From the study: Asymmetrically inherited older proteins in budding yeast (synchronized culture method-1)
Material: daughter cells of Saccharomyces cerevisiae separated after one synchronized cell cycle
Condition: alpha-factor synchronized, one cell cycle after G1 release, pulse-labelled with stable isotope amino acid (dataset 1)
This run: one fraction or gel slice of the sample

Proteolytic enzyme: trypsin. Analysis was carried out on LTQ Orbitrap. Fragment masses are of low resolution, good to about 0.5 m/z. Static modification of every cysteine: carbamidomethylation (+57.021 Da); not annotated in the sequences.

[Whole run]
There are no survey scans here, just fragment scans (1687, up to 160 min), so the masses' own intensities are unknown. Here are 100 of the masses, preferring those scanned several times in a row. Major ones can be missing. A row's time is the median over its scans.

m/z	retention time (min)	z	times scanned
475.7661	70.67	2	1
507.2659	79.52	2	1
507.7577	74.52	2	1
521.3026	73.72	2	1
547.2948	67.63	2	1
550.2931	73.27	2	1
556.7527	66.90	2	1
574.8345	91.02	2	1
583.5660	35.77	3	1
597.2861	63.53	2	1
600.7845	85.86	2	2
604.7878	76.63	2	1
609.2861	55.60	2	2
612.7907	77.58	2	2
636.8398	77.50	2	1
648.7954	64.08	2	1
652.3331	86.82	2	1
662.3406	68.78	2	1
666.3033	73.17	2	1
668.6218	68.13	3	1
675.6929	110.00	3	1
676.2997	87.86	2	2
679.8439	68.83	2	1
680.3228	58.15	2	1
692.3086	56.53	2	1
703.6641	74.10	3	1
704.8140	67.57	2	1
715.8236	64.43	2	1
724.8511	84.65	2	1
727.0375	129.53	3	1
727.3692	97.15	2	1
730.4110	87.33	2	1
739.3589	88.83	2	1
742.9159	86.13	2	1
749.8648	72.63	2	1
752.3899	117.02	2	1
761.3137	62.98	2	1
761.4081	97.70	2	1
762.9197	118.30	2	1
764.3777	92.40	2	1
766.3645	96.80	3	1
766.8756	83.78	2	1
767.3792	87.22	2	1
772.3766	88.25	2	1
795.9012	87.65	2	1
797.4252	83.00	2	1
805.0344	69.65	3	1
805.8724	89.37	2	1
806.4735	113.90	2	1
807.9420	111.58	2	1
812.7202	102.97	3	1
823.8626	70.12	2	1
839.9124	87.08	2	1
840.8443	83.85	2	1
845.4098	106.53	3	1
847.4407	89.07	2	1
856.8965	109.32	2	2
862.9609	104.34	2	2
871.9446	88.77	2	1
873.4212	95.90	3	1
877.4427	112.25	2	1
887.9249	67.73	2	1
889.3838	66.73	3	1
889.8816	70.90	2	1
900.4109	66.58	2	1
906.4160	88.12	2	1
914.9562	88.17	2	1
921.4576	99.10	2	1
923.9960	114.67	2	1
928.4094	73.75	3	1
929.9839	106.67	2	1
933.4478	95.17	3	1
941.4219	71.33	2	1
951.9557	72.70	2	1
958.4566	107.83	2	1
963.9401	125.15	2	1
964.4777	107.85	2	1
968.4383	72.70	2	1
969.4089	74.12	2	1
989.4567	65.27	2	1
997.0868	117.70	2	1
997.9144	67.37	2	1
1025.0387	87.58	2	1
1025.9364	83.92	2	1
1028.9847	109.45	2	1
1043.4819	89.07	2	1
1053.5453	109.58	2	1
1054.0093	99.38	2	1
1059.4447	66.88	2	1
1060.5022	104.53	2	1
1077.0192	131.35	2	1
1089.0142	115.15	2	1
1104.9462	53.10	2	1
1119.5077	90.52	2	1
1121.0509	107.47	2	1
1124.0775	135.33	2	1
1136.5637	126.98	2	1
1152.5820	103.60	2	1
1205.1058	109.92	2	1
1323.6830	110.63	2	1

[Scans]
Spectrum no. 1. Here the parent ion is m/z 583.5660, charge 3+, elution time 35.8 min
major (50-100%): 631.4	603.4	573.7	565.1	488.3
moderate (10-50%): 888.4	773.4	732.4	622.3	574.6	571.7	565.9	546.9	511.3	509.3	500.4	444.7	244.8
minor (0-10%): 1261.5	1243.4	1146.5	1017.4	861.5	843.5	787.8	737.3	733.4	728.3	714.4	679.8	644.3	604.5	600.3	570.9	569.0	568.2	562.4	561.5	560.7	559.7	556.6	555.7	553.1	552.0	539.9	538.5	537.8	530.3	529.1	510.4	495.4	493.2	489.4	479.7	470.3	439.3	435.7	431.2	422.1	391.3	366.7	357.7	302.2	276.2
Sequence: ARDDADEDEEDPDTR
Confidence: 0.99
Protein: V-type proton ATPase subunit B (VMA2, P16140)
Fragment annotation: 244.8 is y4++, 276.2 is y2, 302.2 is y5++, 366.7 is y6++, 391.3 is y3, 431.2 is y7++, 444.7 is b8++, 470.3 is y4-H2O, 488.3 is y4, 489.4 is y4 13C, 500.4 is b9-H2O++, 509.3 is b9++, 511.3 is b5-H2O, 565.1 is b10-H2O++, 573.7 is b10++, 603.4 is y5, 604.5 is y5 13C, 622.3 is b11-H2O++, 631.4 is b11++, 644.3 is b6, 679.8 is b12++, 714.4 is y6-H2O, 732.4 is y6, 733.4 is y6 13C, 737.3 is b13++, 773.4 is b7, 787.8 is b14++, 843.5 is y7-H2O, 861.5 is y7, 888.4 is b8, 1017.4 is b9, 1146.5 is b10, 1261.5 is b11

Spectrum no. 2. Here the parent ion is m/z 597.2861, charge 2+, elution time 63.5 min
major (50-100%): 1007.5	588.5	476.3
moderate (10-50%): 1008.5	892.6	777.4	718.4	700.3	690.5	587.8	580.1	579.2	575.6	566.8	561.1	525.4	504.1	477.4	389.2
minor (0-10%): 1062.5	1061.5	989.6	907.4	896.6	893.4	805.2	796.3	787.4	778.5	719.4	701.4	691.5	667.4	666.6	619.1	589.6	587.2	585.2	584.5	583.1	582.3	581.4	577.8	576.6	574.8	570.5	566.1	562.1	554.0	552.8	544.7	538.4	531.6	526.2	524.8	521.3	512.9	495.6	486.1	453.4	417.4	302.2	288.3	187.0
Sequence: SVDDSDVSTLR
Confidence: 0.99
Protein: Glycerophosphocholine phosphodiesterase GDE1 (GDE1, Q02979)
Fragment annotation: 187.0 is b2, 302.2 is b3, 389.2 is y3 or a4, 476.3 is y4, 477.4 is y4 13C, 504.1 is b5, 575.6 is y5, 576.6 is y5 13C, 588.5 is precursor-H2O++, 619.1 is b6, 690.5 is y6, 691.5 is y6 13C, 700.3 is b7-H2O, 701.4 is b7-H2O 13C, 718.4 is b7, 719.4 is b7 13C, 777.4 is y7, 778.5 is y7 13C, 787.4 is b8-H2O, 805.2 is b8, 892.6 is y8, 893.4 is y8 13C, 1007.5 is y9, 1008.5 is y9 13C

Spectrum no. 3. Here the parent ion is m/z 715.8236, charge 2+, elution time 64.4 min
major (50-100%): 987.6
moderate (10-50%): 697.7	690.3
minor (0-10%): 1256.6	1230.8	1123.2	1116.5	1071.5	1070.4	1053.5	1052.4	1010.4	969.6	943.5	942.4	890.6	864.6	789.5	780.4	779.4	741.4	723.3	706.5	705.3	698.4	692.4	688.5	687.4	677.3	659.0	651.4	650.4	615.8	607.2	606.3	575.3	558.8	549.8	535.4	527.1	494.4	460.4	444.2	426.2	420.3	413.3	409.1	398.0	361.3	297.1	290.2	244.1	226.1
Sequence: EANEPTVDDVADR
Confidence: 0.99
Protein: Uncharacterized protein YPR148C (YPR148C, Q06523)
Fragment annotation: 290.2 is y2, 297.1 is b3-H2O, 361.3 is y3, 426.2 is b4-H2O, 444.2 is b4, 460.4 is y4, 494.4 is y9++, 575.3 is y5, 615.8 is y11++, 690.3 is y6, 741.4 is b7, 789.5 is y7, 890.6 is y8, 969.6 is y9-H2O, 987.6 is y9, 1052.4 is b10-H2O, 1070.4 is b10, 1071.5 is b10 13C, 1116.5 is y10

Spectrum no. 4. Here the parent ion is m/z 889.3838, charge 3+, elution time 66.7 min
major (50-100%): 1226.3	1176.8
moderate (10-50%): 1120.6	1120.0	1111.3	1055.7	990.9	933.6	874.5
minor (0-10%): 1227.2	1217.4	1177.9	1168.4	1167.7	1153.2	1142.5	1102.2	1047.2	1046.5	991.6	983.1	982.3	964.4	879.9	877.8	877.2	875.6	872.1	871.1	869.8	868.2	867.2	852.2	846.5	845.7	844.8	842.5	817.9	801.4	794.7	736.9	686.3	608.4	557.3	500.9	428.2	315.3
Sequence: SQVIEEDYDDEQNTSAQHVESDK
Confidence: 0.99
Protein: Cohesin subunit SCC3 (IRR1, P40541)
Fragment annotation: 315.3 is b3, 428.2 is b4, 608.4 is y11++, 794.7 is y14++, 801.4 is b7, 817.9 is y21+++, 852.2 is y15++, 933.6 is y16++, 990.9 is y17++, 1046.5 is y18-H2O++, 1055.7 is y18++, 1111.3 is y19-H2O++ or y19-NH3++, 1120.0 is y19++, 1167.7 is y20-H2O++, 1176.8 is y20++, 1226.3 is y21++

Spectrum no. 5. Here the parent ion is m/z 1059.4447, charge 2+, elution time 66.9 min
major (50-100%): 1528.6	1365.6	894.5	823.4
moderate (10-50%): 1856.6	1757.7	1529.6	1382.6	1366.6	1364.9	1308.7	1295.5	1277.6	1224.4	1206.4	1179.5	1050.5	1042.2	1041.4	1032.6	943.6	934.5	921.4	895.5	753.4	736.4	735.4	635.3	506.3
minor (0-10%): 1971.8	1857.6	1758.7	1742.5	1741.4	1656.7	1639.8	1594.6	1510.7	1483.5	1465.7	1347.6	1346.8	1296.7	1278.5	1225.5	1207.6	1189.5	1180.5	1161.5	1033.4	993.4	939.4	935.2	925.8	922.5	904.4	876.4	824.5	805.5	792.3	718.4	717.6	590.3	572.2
Sequence: TMQTQYGEEGVASTEEDDK
Confidence: 0.99
Protein: Ubiquitin carboxyl-terminal hydrolase 15 (UBP15, P50101)
Fragment annotation: 506.3 is y4, 572.2 is b5-H2O, 635.3 is y5, 718.4 is y6-H2O, 735.4 is b6-H2O, 736.4 is y6, 753.4 is b6, 792.3 is b7-H2O, 805.5 is y7-H2O, 823.4 is y7, 824.5 is y7 13C, 876.4 is y8-H2O, 894.5 is y8, 895.5 is y8 13C, 921.4 is b8-H2O, 934.5 is y17-H2O++, 939.4 is b8, 943.6 is y17++, 993.4 is y9, 1032.6 is y10-H2O, 1161.5 is y11-H2O, 1179.5 is y11, 1180.5 is y11 13C, 1206.4 is b11-H2O, 1224.4 is b11, 1225.5 is b11 13C, 1277.6 is b12-H2O, 1295.5 is b12, 1296.7 is b12 13C, 1308.7 is y12, 1347.6 is y13-H2O, 1365.6 is y13, 1366.6 is y13 13C, 1382.6 is b13, 1465.7 is b14-H2O, 1483.5 is b14, 1510.7 is y14-H2O, 1528.6 is y14, 1529.6 is y14 13C, 1594.6 is b15-H2O, 1639.8 is y15-NH3, 1656.7 is y15, 1757.7 is y16, 1758.7 is y16 13C, 1856.6 is b17, 1857.6 is b17 13C, 1971.8 is b18

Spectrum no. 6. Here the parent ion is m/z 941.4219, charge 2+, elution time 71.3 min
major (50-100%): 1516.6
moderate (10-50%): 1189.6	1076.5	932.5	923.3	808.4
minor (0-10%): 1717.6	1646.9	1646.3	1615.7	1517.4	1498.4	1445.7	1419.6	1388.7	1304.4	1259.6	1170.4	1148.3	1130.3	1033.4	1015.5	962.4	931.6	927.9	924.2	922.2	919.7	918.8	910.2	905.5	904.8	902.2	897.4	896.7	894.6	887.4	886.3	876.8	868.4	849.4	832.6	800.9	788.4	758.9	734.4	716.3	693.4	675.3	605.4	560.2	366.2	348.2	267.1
Sequence: EHVPDDINLDEEEEAK
Confidence: 0.99
Protein: Mitochondrial distribution and morphology protein 38 (MDM38, Q08179)
Fragment annotation: 267.1 is b2, 348.2 is b3-H2O, 366.2 is b3, 605.4 is y5, 675.3 is b6-H2O, 693.4 is b6, 734.4 is y6, 758.9 is y13++, 788.4 is b7-H2O, 808.4 is y14++, 849.4 is y7, 932.5 is precursor-H2O++, 962.4 is y8, 1015.5 is b9-H2O, 1076.5 is y9, 1189.6 is y10, 1259.6 is b11-H2O, 1516.6 is y13, 1517.4 is y13 13C, 1615.7 is y14, 1646.9 is b14-H2O, 1717.6 is b15-H2O

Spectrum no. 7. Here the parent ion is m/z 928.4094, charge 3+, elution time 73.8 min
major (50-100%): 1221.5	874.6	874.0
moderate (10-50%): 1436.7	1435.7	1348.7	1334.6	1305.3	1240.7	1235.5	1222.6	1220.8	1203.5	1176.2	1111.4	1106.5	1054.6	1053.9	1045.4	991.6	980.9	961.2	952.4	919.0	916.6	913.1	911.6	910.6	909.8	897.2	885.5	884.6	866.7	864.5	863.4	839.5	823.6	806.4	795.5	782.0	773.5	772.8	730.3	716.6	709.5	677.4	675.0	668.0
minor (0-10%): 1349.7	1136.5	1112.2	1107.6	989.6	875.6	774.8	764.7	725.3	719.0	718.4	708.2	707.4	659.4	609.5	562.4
Sequence: KYTSNDNPDTVITIDDQGEDEEER
Confidence: 0.99
Protein: Periodic tryptophan protein 1 (PWP1, P21304)
Fragment annotation: 562.4 is y4, 659.4 is y5-H2O, 668.0 is y11++, 675.0 is b12++, 677.4 is y5, 709.5 is b6 or y12-H2O++, 718.4 is y12++, 725.3 is b13++, 782.0 is b14++, 806.4 is y6, 839.5 is b15++, 863.4 is y7, 864.5 is y7 13C, 874.6 is y15++, 897.2 is b16++, 961.2 is b17++, 980.9 is y17++, 989.6 is b18++, 1053.9 is b19++, 1106.5 is y9, 1107.6 is y9 13C, 1136.5 is b10, 1176.2 is b21++, 1203.5 is y10-H2O, 1221.5 is y10, 1222.6 is y10 13C, 1235.5 is b11, 1240.7 is b22++, 1305.3 is b23++, 1334.6 is y11, 1348.7 is b12, 1349.7 is b12 13C, 1435.7 is y12, 1436.7 is y12 13C

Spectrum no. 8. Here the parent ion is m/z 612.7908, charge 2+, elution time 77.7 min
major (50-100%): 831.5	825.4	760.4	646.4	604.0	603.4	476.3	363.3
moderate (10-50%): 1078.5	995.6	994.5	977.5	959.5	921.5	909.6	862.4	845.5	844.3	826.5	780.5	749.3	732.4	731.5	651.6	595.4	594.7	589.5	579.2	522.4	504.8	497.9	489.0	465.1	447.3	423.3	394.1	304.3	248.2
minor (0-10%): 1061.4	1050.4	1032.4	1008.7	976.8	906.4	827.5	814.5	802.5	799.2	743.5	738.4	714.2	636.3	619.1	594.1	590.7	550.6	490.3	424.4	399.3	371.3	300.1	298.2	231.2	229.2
Sequence: DDYANGLLDTK
Confidence: 0.99
Protein: Reduced viability upon starvation protein 161 (RVS161, P25343)
Fragment annotation: 248.2 is y2, 363.3 is y3, 394.1 is b3, 447.3 is b4-H2O, 465.1 is b4, 476.3 is y4, 497.9 is y9++, 579.2 is b5, 604.0 is precursor-H2O++, 636.3 is b6, 646.4 is y6, 732.4 is b7-NH3, 743.5 is y7-NH3, 749.3 is b7, 760.4 is y7, 814.5 is y8-NH3, 831.5 is y8, 844.3 is b8-H2O, 862.4 is b8, 977.5 is b9, 994.5 is y9, 995.6 is y9 13C, 1061.4 is b10-NH3, 1078.5 is b10

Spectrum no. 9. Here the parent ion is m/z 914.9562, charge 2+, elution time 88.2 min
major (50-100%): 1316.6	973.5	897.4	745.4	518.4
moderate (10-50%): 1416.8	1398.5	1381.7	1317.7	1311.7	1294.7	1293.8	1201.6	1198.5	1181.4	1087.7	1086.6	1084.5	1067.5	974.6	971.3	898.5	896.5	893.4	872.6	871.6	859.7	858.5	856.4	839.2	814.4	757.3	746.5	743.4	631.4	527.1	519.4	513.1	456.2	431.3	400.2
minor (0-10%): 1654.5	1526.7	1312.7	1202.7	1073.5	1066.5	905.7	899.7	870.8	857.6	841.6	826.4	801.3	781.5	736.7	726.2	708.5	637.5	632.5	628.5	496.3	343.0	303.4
Sequence: IDANVDDIDLNISGAQR
Confidence: 0.99
Protein: Integral membrane protein SED5 (SED5, Q01590)
Fragment annotation: 431.3 is y4, 496.3 is b5-NH3, 518.4 is y5, 519.4 is y5 13C, 631.4 is y6, 632.5 is y6 13C, 708.5 is y13++, 726.2 is b7-NH3, 743.4 is b7, 745.4 is y7, 746.5 is y7 13C, 856.4 is b8, 858.5 is y8, 859.7 is y8 13C, 971.3 is b9, 973.5 is y9, 974.6 is y9 13C, 1066.5 is b10-H2O, 1067.5 is b10-NH3, 1084.5 is b10, 1086.6 is y10, 1087.7 is y10 13C, 1198.5 is b11, 1201.6 is y11, 1202.7 is y11 13C, 1294.7 is b12-NH3, 1311.7 is b12, 1312.7 is b12 13C, 1316.6 is y12, 1317.7 is y12 13C, 1381.7 is b13-NH3, 1526.7 is b15

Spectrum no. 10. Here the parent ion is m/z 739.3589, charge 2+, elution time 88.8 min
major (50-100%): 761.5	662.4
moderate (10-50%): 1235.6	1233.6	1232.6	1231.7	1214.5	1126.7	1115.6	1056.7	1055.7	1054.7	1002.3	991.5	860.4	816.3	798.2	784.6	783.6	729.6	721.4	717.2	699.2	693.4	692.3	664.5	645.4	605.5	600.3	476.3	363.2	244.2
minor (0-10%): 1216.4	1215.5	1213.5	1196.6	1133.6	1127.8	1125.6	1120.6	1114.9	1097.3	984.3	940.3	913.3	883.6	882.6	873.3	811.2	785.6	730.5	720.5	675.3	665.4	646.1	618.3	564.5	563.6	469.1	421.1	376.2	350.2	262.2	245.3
Sequence: ELDEMVVGEITDK
Confidence: 0.99
Protein: T-complex protein 1 subunit theta (CCT8, P47079)
Fragment annotation: 244.2 is y2-H2O, 262.2 is y2, 363.2 is y3, 469.1 is b4-H2O, 476.3 is y4, 600.3 is b5-H2O, 605.5 is y5, 645.4 is y6-NH3, 662.4 is y6, 699.2 is b6-H2O, 717.2 is b6, 761.5 is y7, 816.3 is b7, 860.4 is y8, 873.3 is b8, 984.3 is b9-H2O, 991.5 is y9, 1002.3 is b9, 1115.6 is b10, 1120.6 is y10, 1235.6 is y11

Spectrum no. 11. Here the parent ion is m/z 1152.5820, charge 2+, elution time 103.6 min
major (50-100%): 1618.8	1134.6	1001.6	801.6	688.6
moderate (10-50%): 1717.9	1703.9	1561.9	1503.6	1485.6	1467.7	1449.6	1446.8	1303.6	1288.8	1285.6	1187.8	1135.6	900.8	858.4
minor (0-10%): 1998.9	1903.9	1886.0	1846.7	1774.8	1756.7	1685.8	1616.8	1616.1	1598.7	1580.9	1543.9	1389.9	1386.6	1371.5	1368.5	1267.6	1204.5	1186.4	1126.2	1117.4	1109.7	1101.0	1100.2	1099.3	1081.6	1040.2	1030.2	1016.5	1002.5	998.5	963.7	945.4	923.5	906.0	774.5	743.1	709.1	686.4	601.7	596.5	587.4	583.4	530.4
Sequence: VQDDEVGDGTTSVTVLSAELLR
Confidence: 0.99
Protein: T-complex protein 1 subunit beta (CCT2, P39076)
Fragment annotation: 530.4 is y4, 583.4 is y5-H2O, 587.4 is b5, 601.7 is y5, 686.4 is b6, 688.6 is y6, 801.6 is y7, 858.4 is b8, 900.8 is y8, 998.5 is b10-H2O, 1001.6 is y9, 1002.5 is y9 13C, 1016.5 is b10, 1101.0 is y10, 1117.4 is b11, 1186.4 is b12-H2O, 1187.8 is y11, 1204.5 is b12, 1285.6 is b13-H2O, 1288.8 is y12, 1303.6 is b13, 1386.6 is b14-H2O, 1389.9 is y13, 1446.8 is y14, 1485.6 is b15-H2O, 1503.6 is b15, 1543.9 is y15-H2O, 1561.9 is y15, 1616.8 is b16, 1618.8 is y16, 1685.8 is b17-H2O, 1703.9 is b17, 1717.9 is y17, 1774.8 is b18, 1886.0 is b19-H2O, 1903.9 is b19, 1998.9 is b20-H2O

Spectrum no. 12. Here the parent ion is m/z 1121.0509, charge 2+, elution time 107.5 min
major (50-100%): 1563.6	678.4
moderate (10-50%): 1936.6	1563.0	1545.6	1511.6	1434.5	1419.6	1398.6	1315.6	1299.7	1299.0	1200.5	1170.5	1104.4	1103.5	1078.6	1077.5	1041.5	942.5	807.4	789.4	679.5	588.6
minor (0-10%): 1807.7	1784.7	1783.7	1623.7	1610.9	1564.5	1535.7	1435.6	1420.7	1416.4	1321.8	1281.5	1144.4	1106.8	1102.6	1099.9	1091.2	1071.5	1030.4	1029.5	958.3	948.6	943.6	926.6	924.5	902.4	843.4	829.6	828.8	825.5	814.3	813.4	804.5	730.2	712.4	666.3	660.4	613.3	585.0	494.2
Sequence: EMIQEVIVEEDLEPFEASK(+6)
Confidence: 0.90
Protein: Fatty acid synthase subunit alpha (FAS2, P19097)
Fragment annotation: 613.3 is b5-H2O, 666.3 is y6-H2O, 712.4 is b6-H2O, 730.2 is b6, 813.4 is y7, 825.5 is b7-H2O, 843.4 is b7, 924.5 is b8-H2O, 926.6 is y8, 942.5 is b8, 943.6 is b8 13C, 1041.5 is y9, 1071.5 is b9, 1170.5 is y10, 1200.5 is b10, 1281.5 is y11-H2O, 1299.7 is y11, 1315.6 is b11, 1398.6 is y12, 1511.6 is y13, 1610.9 is y14, 1783.7 is b15-H2O

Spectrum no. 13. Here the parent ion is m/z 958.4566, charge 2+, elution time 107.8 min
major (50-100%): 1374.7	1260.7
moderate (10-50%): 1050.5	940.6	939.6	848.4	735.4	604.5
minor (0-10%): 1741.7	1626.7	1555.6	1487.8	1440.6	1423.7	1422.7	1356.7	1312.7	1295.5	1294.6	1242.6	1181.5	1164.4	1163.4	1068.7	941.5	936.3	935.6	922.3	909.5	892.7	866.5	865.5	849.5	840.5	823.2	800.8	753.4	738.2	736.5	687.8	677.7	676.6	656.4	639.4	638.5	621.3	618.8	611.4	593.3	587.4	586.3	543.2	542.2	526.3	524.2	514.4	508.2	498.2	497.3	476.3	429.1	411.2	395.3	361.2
Sequence: GEELINPISDLMQDADR
Confidence: 0.99
Protein: Nicotinamidase (PNC1, P53184)
Fragment annotation: 361.2 is y3, 411.2 is b4-H2O, 429.1 is b4, 476.3 is y4, 514.4 is a5, 542.2 is b5, 543.2 is b5 13C, 586.3 is y5-H2O, 604.5 is y5, 638.5 is b6-H2O, 639.4 is b6-NH3, 656.4 is b6, 735.4 is y6 or b7-H2O, 753.4 is b7, 848.4 is y7, 865.5 is y15++, 866.5 is b8, 1050.5 is y9 or b10-H2O, 1068.7 is b10, 1181.5 is b11, 1242.6 is y11-H2O, 1260.7 is y11, 1295.5 is b12-NH3, 1312.7 is b12, 1356.7 is y12-H2O, 1374.7 is y12, 1422.7 is b13-H2O, 1440.6 is b13, 1487.8 is y13, 1555.6 is b14, 1626.7 is b15, 1741.7 is b16

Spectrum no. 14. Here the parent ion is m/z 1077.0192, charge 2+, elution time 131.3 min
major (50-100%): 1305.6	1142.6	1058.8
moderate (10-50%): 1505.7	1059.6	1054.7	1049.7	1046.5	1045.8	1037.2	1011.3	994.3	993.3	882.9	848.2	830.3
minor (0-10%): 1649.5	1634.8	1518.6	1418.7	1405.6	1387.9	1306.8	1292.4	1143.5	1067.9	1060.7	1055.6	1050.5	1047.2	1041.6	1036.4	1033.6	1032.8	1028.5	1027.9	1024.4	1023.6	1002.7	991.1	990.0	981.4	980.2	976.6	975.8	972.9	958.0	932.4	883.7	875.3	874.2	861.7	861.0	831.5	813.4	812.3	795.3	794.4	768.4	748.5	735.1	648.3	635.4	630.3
Sequence: DSDSNESLYPLALLMDELK
Confidence: 0.99
Protein: Protein phosphatase PP2A regulatory subunit A (TPD3, P31383)
Fragment annotation: 630.3 is b6-H2O, 635.4 is y5, 648.3 is b6, 735.1 is b7, 748.5 is y6, 830.3 is b8-H2O, 831.5 is b8-H2O 13C, 848.2 is b8, 932.4 is y8, 993.3 is b9-H2O, 1011.3 is b9, 1028.5 is y9-NH3, 1045.8 is y9, 1142.6 is y10, 1143.5 is y10 13C, 1292.4 is b12, 1305.6 is y11, 1306.8 is y11 13C, 1405.6 is b13, 1418.7 is y12, 1505.7 is y13, 1518.6 is b14, 1634.8 is y14, 1649.5 is b15

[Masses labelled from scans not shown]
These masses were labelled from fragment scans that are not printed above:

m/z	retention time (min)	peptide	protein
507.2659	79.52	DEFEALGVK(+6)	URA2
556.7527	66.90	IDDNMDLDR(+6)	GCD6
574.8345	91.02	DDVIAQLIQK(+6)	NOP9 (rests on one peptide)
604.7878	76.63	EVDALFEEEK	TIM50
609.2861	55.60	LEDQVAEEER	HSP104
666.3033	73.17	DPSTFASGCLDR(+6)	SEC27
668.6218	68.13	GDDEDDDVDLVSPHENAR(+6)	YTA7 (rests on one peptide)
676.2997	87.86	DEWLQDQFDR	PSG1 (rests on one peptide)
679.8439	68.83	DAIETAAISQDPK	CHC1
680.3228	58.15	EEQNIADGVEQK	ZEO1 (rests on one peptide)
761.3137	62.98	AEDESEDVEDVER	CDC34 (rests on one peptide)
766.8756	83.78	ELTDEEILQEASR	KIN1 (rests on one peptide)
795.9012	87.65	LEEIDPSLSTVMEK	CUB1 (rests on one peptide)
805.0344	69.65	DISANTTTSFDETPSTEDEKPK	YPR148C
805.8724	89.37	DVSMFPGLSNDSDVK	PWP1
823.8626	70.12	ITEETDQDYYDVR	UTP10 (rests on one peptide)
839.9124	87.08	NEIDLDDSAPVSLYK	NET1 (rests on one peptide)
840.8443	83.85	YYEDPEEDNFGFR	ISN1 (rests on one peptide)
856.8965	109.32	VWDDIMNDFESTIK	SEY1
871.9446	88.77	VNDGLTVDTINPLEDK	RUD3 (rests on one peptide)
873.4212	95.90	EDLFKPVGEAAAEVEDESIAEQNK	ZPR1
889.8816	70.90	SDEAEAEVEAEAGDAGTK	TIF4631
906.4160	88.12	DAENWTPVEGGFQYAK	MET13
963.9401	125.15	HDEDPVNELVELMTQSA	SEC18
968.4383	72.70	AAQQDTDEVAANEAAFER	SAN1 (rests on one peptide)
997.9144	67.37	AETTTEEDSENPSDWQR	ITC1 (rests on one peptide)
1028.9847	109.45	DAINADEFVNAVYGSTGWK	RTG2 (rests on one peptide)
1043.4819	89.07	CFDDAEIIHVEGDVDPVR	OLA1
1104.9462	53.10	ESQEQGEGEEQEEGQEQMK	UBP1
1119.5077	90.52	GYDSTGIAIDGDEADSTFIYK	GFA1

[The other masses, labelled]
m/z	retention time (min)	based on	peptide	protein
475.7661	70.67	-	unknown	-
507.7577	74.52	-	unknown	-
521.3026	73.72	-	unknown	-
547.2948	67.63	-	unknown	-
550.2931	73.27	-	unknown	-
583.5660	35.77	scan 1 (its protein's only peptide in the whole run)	ARDDADEDEEDPDTR	VMA2 (rests on one peptide)
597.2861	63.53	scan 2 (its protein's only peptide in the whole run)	SVDDSDVSTLR	GDE1 (rests on one peptide)
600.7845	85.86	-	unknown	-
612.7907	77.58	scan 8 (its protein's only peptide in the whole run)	DDYANGLLDTK	RVS161 (rests on one peptide)
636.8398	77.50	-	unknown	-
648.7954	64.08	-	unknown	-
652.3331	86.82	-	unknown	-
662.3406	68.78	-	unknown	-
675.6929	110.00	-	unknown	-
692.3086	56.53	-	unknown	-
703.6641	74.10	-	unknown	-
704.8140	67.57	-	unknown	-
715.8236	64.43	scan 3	EANEPTVDDVADR	YPR148C
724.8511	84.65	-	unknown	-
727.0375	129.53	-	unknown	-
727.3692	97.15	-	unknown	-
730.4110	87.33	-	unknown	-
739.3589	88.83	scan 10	ELDEMVVGEITDK	CCT8
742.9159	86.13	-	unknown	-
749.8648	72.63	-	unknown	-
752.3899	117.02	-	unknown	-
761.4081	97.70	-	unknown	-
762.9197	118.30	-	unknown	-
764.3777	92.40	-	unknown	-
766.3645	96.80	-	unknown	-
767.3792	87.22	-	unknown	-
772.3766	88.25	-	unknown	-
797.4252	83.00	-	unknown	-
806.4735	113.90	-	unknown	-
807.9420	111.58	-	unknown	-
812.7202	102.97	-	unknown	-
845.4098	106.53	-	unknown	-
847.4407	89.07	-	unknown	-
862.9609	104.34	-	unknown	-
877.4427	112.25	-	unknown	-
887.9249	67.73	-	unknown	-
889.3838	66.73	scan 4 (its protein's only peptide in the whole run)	SQVIEEDYDDEQNTSAQHVESDK	IRR1 (rests on one peptide)
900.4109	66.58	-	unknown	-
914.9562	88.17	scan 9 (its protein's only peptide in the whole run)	IDANVDDIDLNISGAQR	SED5 (rests on one peptide)
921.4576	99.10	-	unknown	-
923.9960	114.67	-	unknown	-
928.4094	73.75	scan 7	KYTSNDNPDTVITIDDQGEDEEER	PWP1
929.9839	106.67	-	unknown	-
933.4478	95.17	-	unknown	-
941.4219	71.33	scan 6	EHVPDDINLDEEEEAK	MDM38
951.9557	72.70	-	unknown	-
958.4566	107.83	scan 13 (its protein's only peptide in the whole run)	GEELINPISDLMQDADR	PNC1 (rests on one peptide)
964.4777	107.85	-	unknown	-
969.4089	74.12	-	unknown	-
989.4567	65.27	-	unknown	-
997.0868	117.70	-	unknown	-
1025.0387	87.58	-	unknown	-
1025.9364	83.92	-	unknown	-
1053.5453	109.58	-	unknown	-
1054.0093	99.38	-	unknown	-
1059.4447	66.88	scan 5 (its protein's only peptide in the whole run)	TMQTQYGEEGVASTEEDDK	UBP15 (rests on one peptide)
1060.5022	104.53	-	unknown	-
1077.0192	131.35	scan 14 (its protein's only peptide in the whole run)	DSDSNESLYPLALLMDELK	TPD3 (rests on one peptide)
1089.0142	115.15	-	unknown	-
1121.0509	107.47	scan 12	EMIQEVIVEEDLEPFEASK(+6)	FAS2
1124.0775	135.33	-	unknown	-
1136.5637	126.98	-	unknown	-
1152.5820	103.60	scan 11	VQDDEVGDGTTSVTVLSAELLR	CCT2
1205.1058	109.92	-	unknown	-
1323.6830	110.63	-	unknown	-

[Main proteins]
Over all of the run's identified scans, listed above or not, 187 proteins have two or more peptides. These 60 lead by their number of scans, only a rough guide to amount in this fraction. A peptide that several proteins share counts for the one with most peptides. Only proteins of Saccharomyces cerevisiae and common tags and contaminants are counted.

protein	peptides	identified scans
Enolase 2 (ENO2, P00925) (or a close relative)	3	27
Pyruvate kinase 1 (CDC19, P00549)	3	24
Fatty acid synthase subunit alpha (FAS2, P19097)	7	10
Fatty acid synthase subunit beta (FAS1, P07149)	8	9
Asparagine--tRNA ligase, cytoplasmic (DED81, P38707)	5	9
Phosphoglycerate kinase (PGK1, P00560)	5	9
ATP-dependent molecular chaperone HSC82 (HSC82, P15108)	5	8
Ribosome-associated molecular chaperone SSB1 (SSB1, P11484) (or a close relative)	4	8
Stress protein DDR48 (DDR48, P18899)	5	7
Import motor subunit, mitochondrial (SSC1, P0CS90)	2	7
Multifunctional protein URA2 (URA2, P07259)	5	6
Elongation factor 2 (EFT1, P32324)	4	6
Transcription elongation factor SPT5 (SPT5, P27692)	4	6
Obg-like ATPase 1 (OLA1, P38219)	3	6
Periodic tryptophan protein 1 (PWP1, P21304)	5	5
Eukaryotic initiation factor 4F subunit p150 (TIF4631, P39935)	5	5
Heat shock protein 60, mitochondrial (HSP60, P19882)	4	5
UBX domain-containing protein 1 (SHP1, P34223)	4	5
Asparagine synthetase [glutamine-hydrolyzing] 2 (ASN2, P49090)	4	5
Glycine--tRNA ligase 1, mitochondrial (GRS1, P38088)	4	5
ATP-dependent 6-phosphofructokinase subunit alpha (PFK1, P16861)	4	5
Alanine--tRNA ligase, mitochondrial (ALA1, P40825)	4	5
Cell division control protein 48 (CDC48, P25694)	4	5
Glutamine--fructose-6-phosphate aminotransferase [isomerizing] (GFA1, P14742)	4	5
Acetyl-CoA carboxylase (ACC1, Q00955)	3	5
Heat shock protein 104 (HSP104, P31539)	3	5
Mitochondrial distribution and morphology protein 38 (MDM38, Q08179)	3	5
Heat shock protein SSA1 (SSA1, P10591) (or a close relative)	2	5
Zuotin (ZUO1, P32527)	4	4
Clathrin heavy chain (CHC1, P22137)	4	4
Clustered mitochondria protein 1 (CLU1, Q03690)	4	4
Hexokinase-1 (HXK1, P04806)	4	4
Pre-rRNA-processing protein ESF1 (ESF1, Q06344)	3	4
1,3-beta-glucanosyltransferase GAS1 (GAS1, P22146)	3	4
Coatomer subunit beta' (SEC27, P41811)	3	4
Aminopeptidase 2, mitochondrial (APE2, P32454)	3	4
Nucleolar protein 58 (NOP58, Q12499)	3	4
Leucine--tRNA ligase, cytoplasmic (CDC60, P26637)	3	4
ABC transporter ATP-binding protein ARB1 (ARB1, P40024)	3	4
Small ribosomal subunit protein uS11A (RPS14A, P06367) (or a close relative)	2	4
ATP-dependent RNA helicase eIF4A (TIF1, P10081)	2	4
Peroxiredoxin TSA1 (TSA1, P34760)	2	4
Small ribosomal subunit protein eS4B (RPS4B, P0CX36)	2	4
Adenylate kinase (ADK1, P07170)	3	3
Ribosome-associated complex subunit SSZ1 (SSZ1, P38788)	3	3
Uncharacterized SVF1-like protein YLR225C (YLR225C, Q05948)	3	3
Midasin (MDN1, Q12019)	3	3
27S pre-rRNA (guanosine(2922)-2'-O)-methyltransferase (SPB1, P25582)	3	3
5'-3' exoribonuclease 1 (XRN1, P22147)	3	3
Glycogen phosphorylase (GPH1, P06738)	3	3
Tricalbin-3 (TCB3, Q03640)	3	3
Eukaryotic translation initiation factor 3 subunit B (PRT1, P06103)	3	3
26S proteasome regulatory subunit 6A (RPT5, P33297)	3	3
Protein CAJ1 (CAJ1, P39101)	3	3
DNA-directed RNA polymerases I and III subunit RPAC1 (RPC40, P07703)	3	3
Carbamoyl phosphate synthase arginine-specific large chain (CPA2, P03965)	3	3
Pyruvate carboxylase 1 (PYC1, P11154)	3	3
Isoleucine--tRNA ligase, cytoplasmic (ILS1, P09436)	3	3
Protein MLP1 (MLP1, Q02455)	3	3
Gamma-glutamyl phosphate reductase (PRO2, P54885)	3	3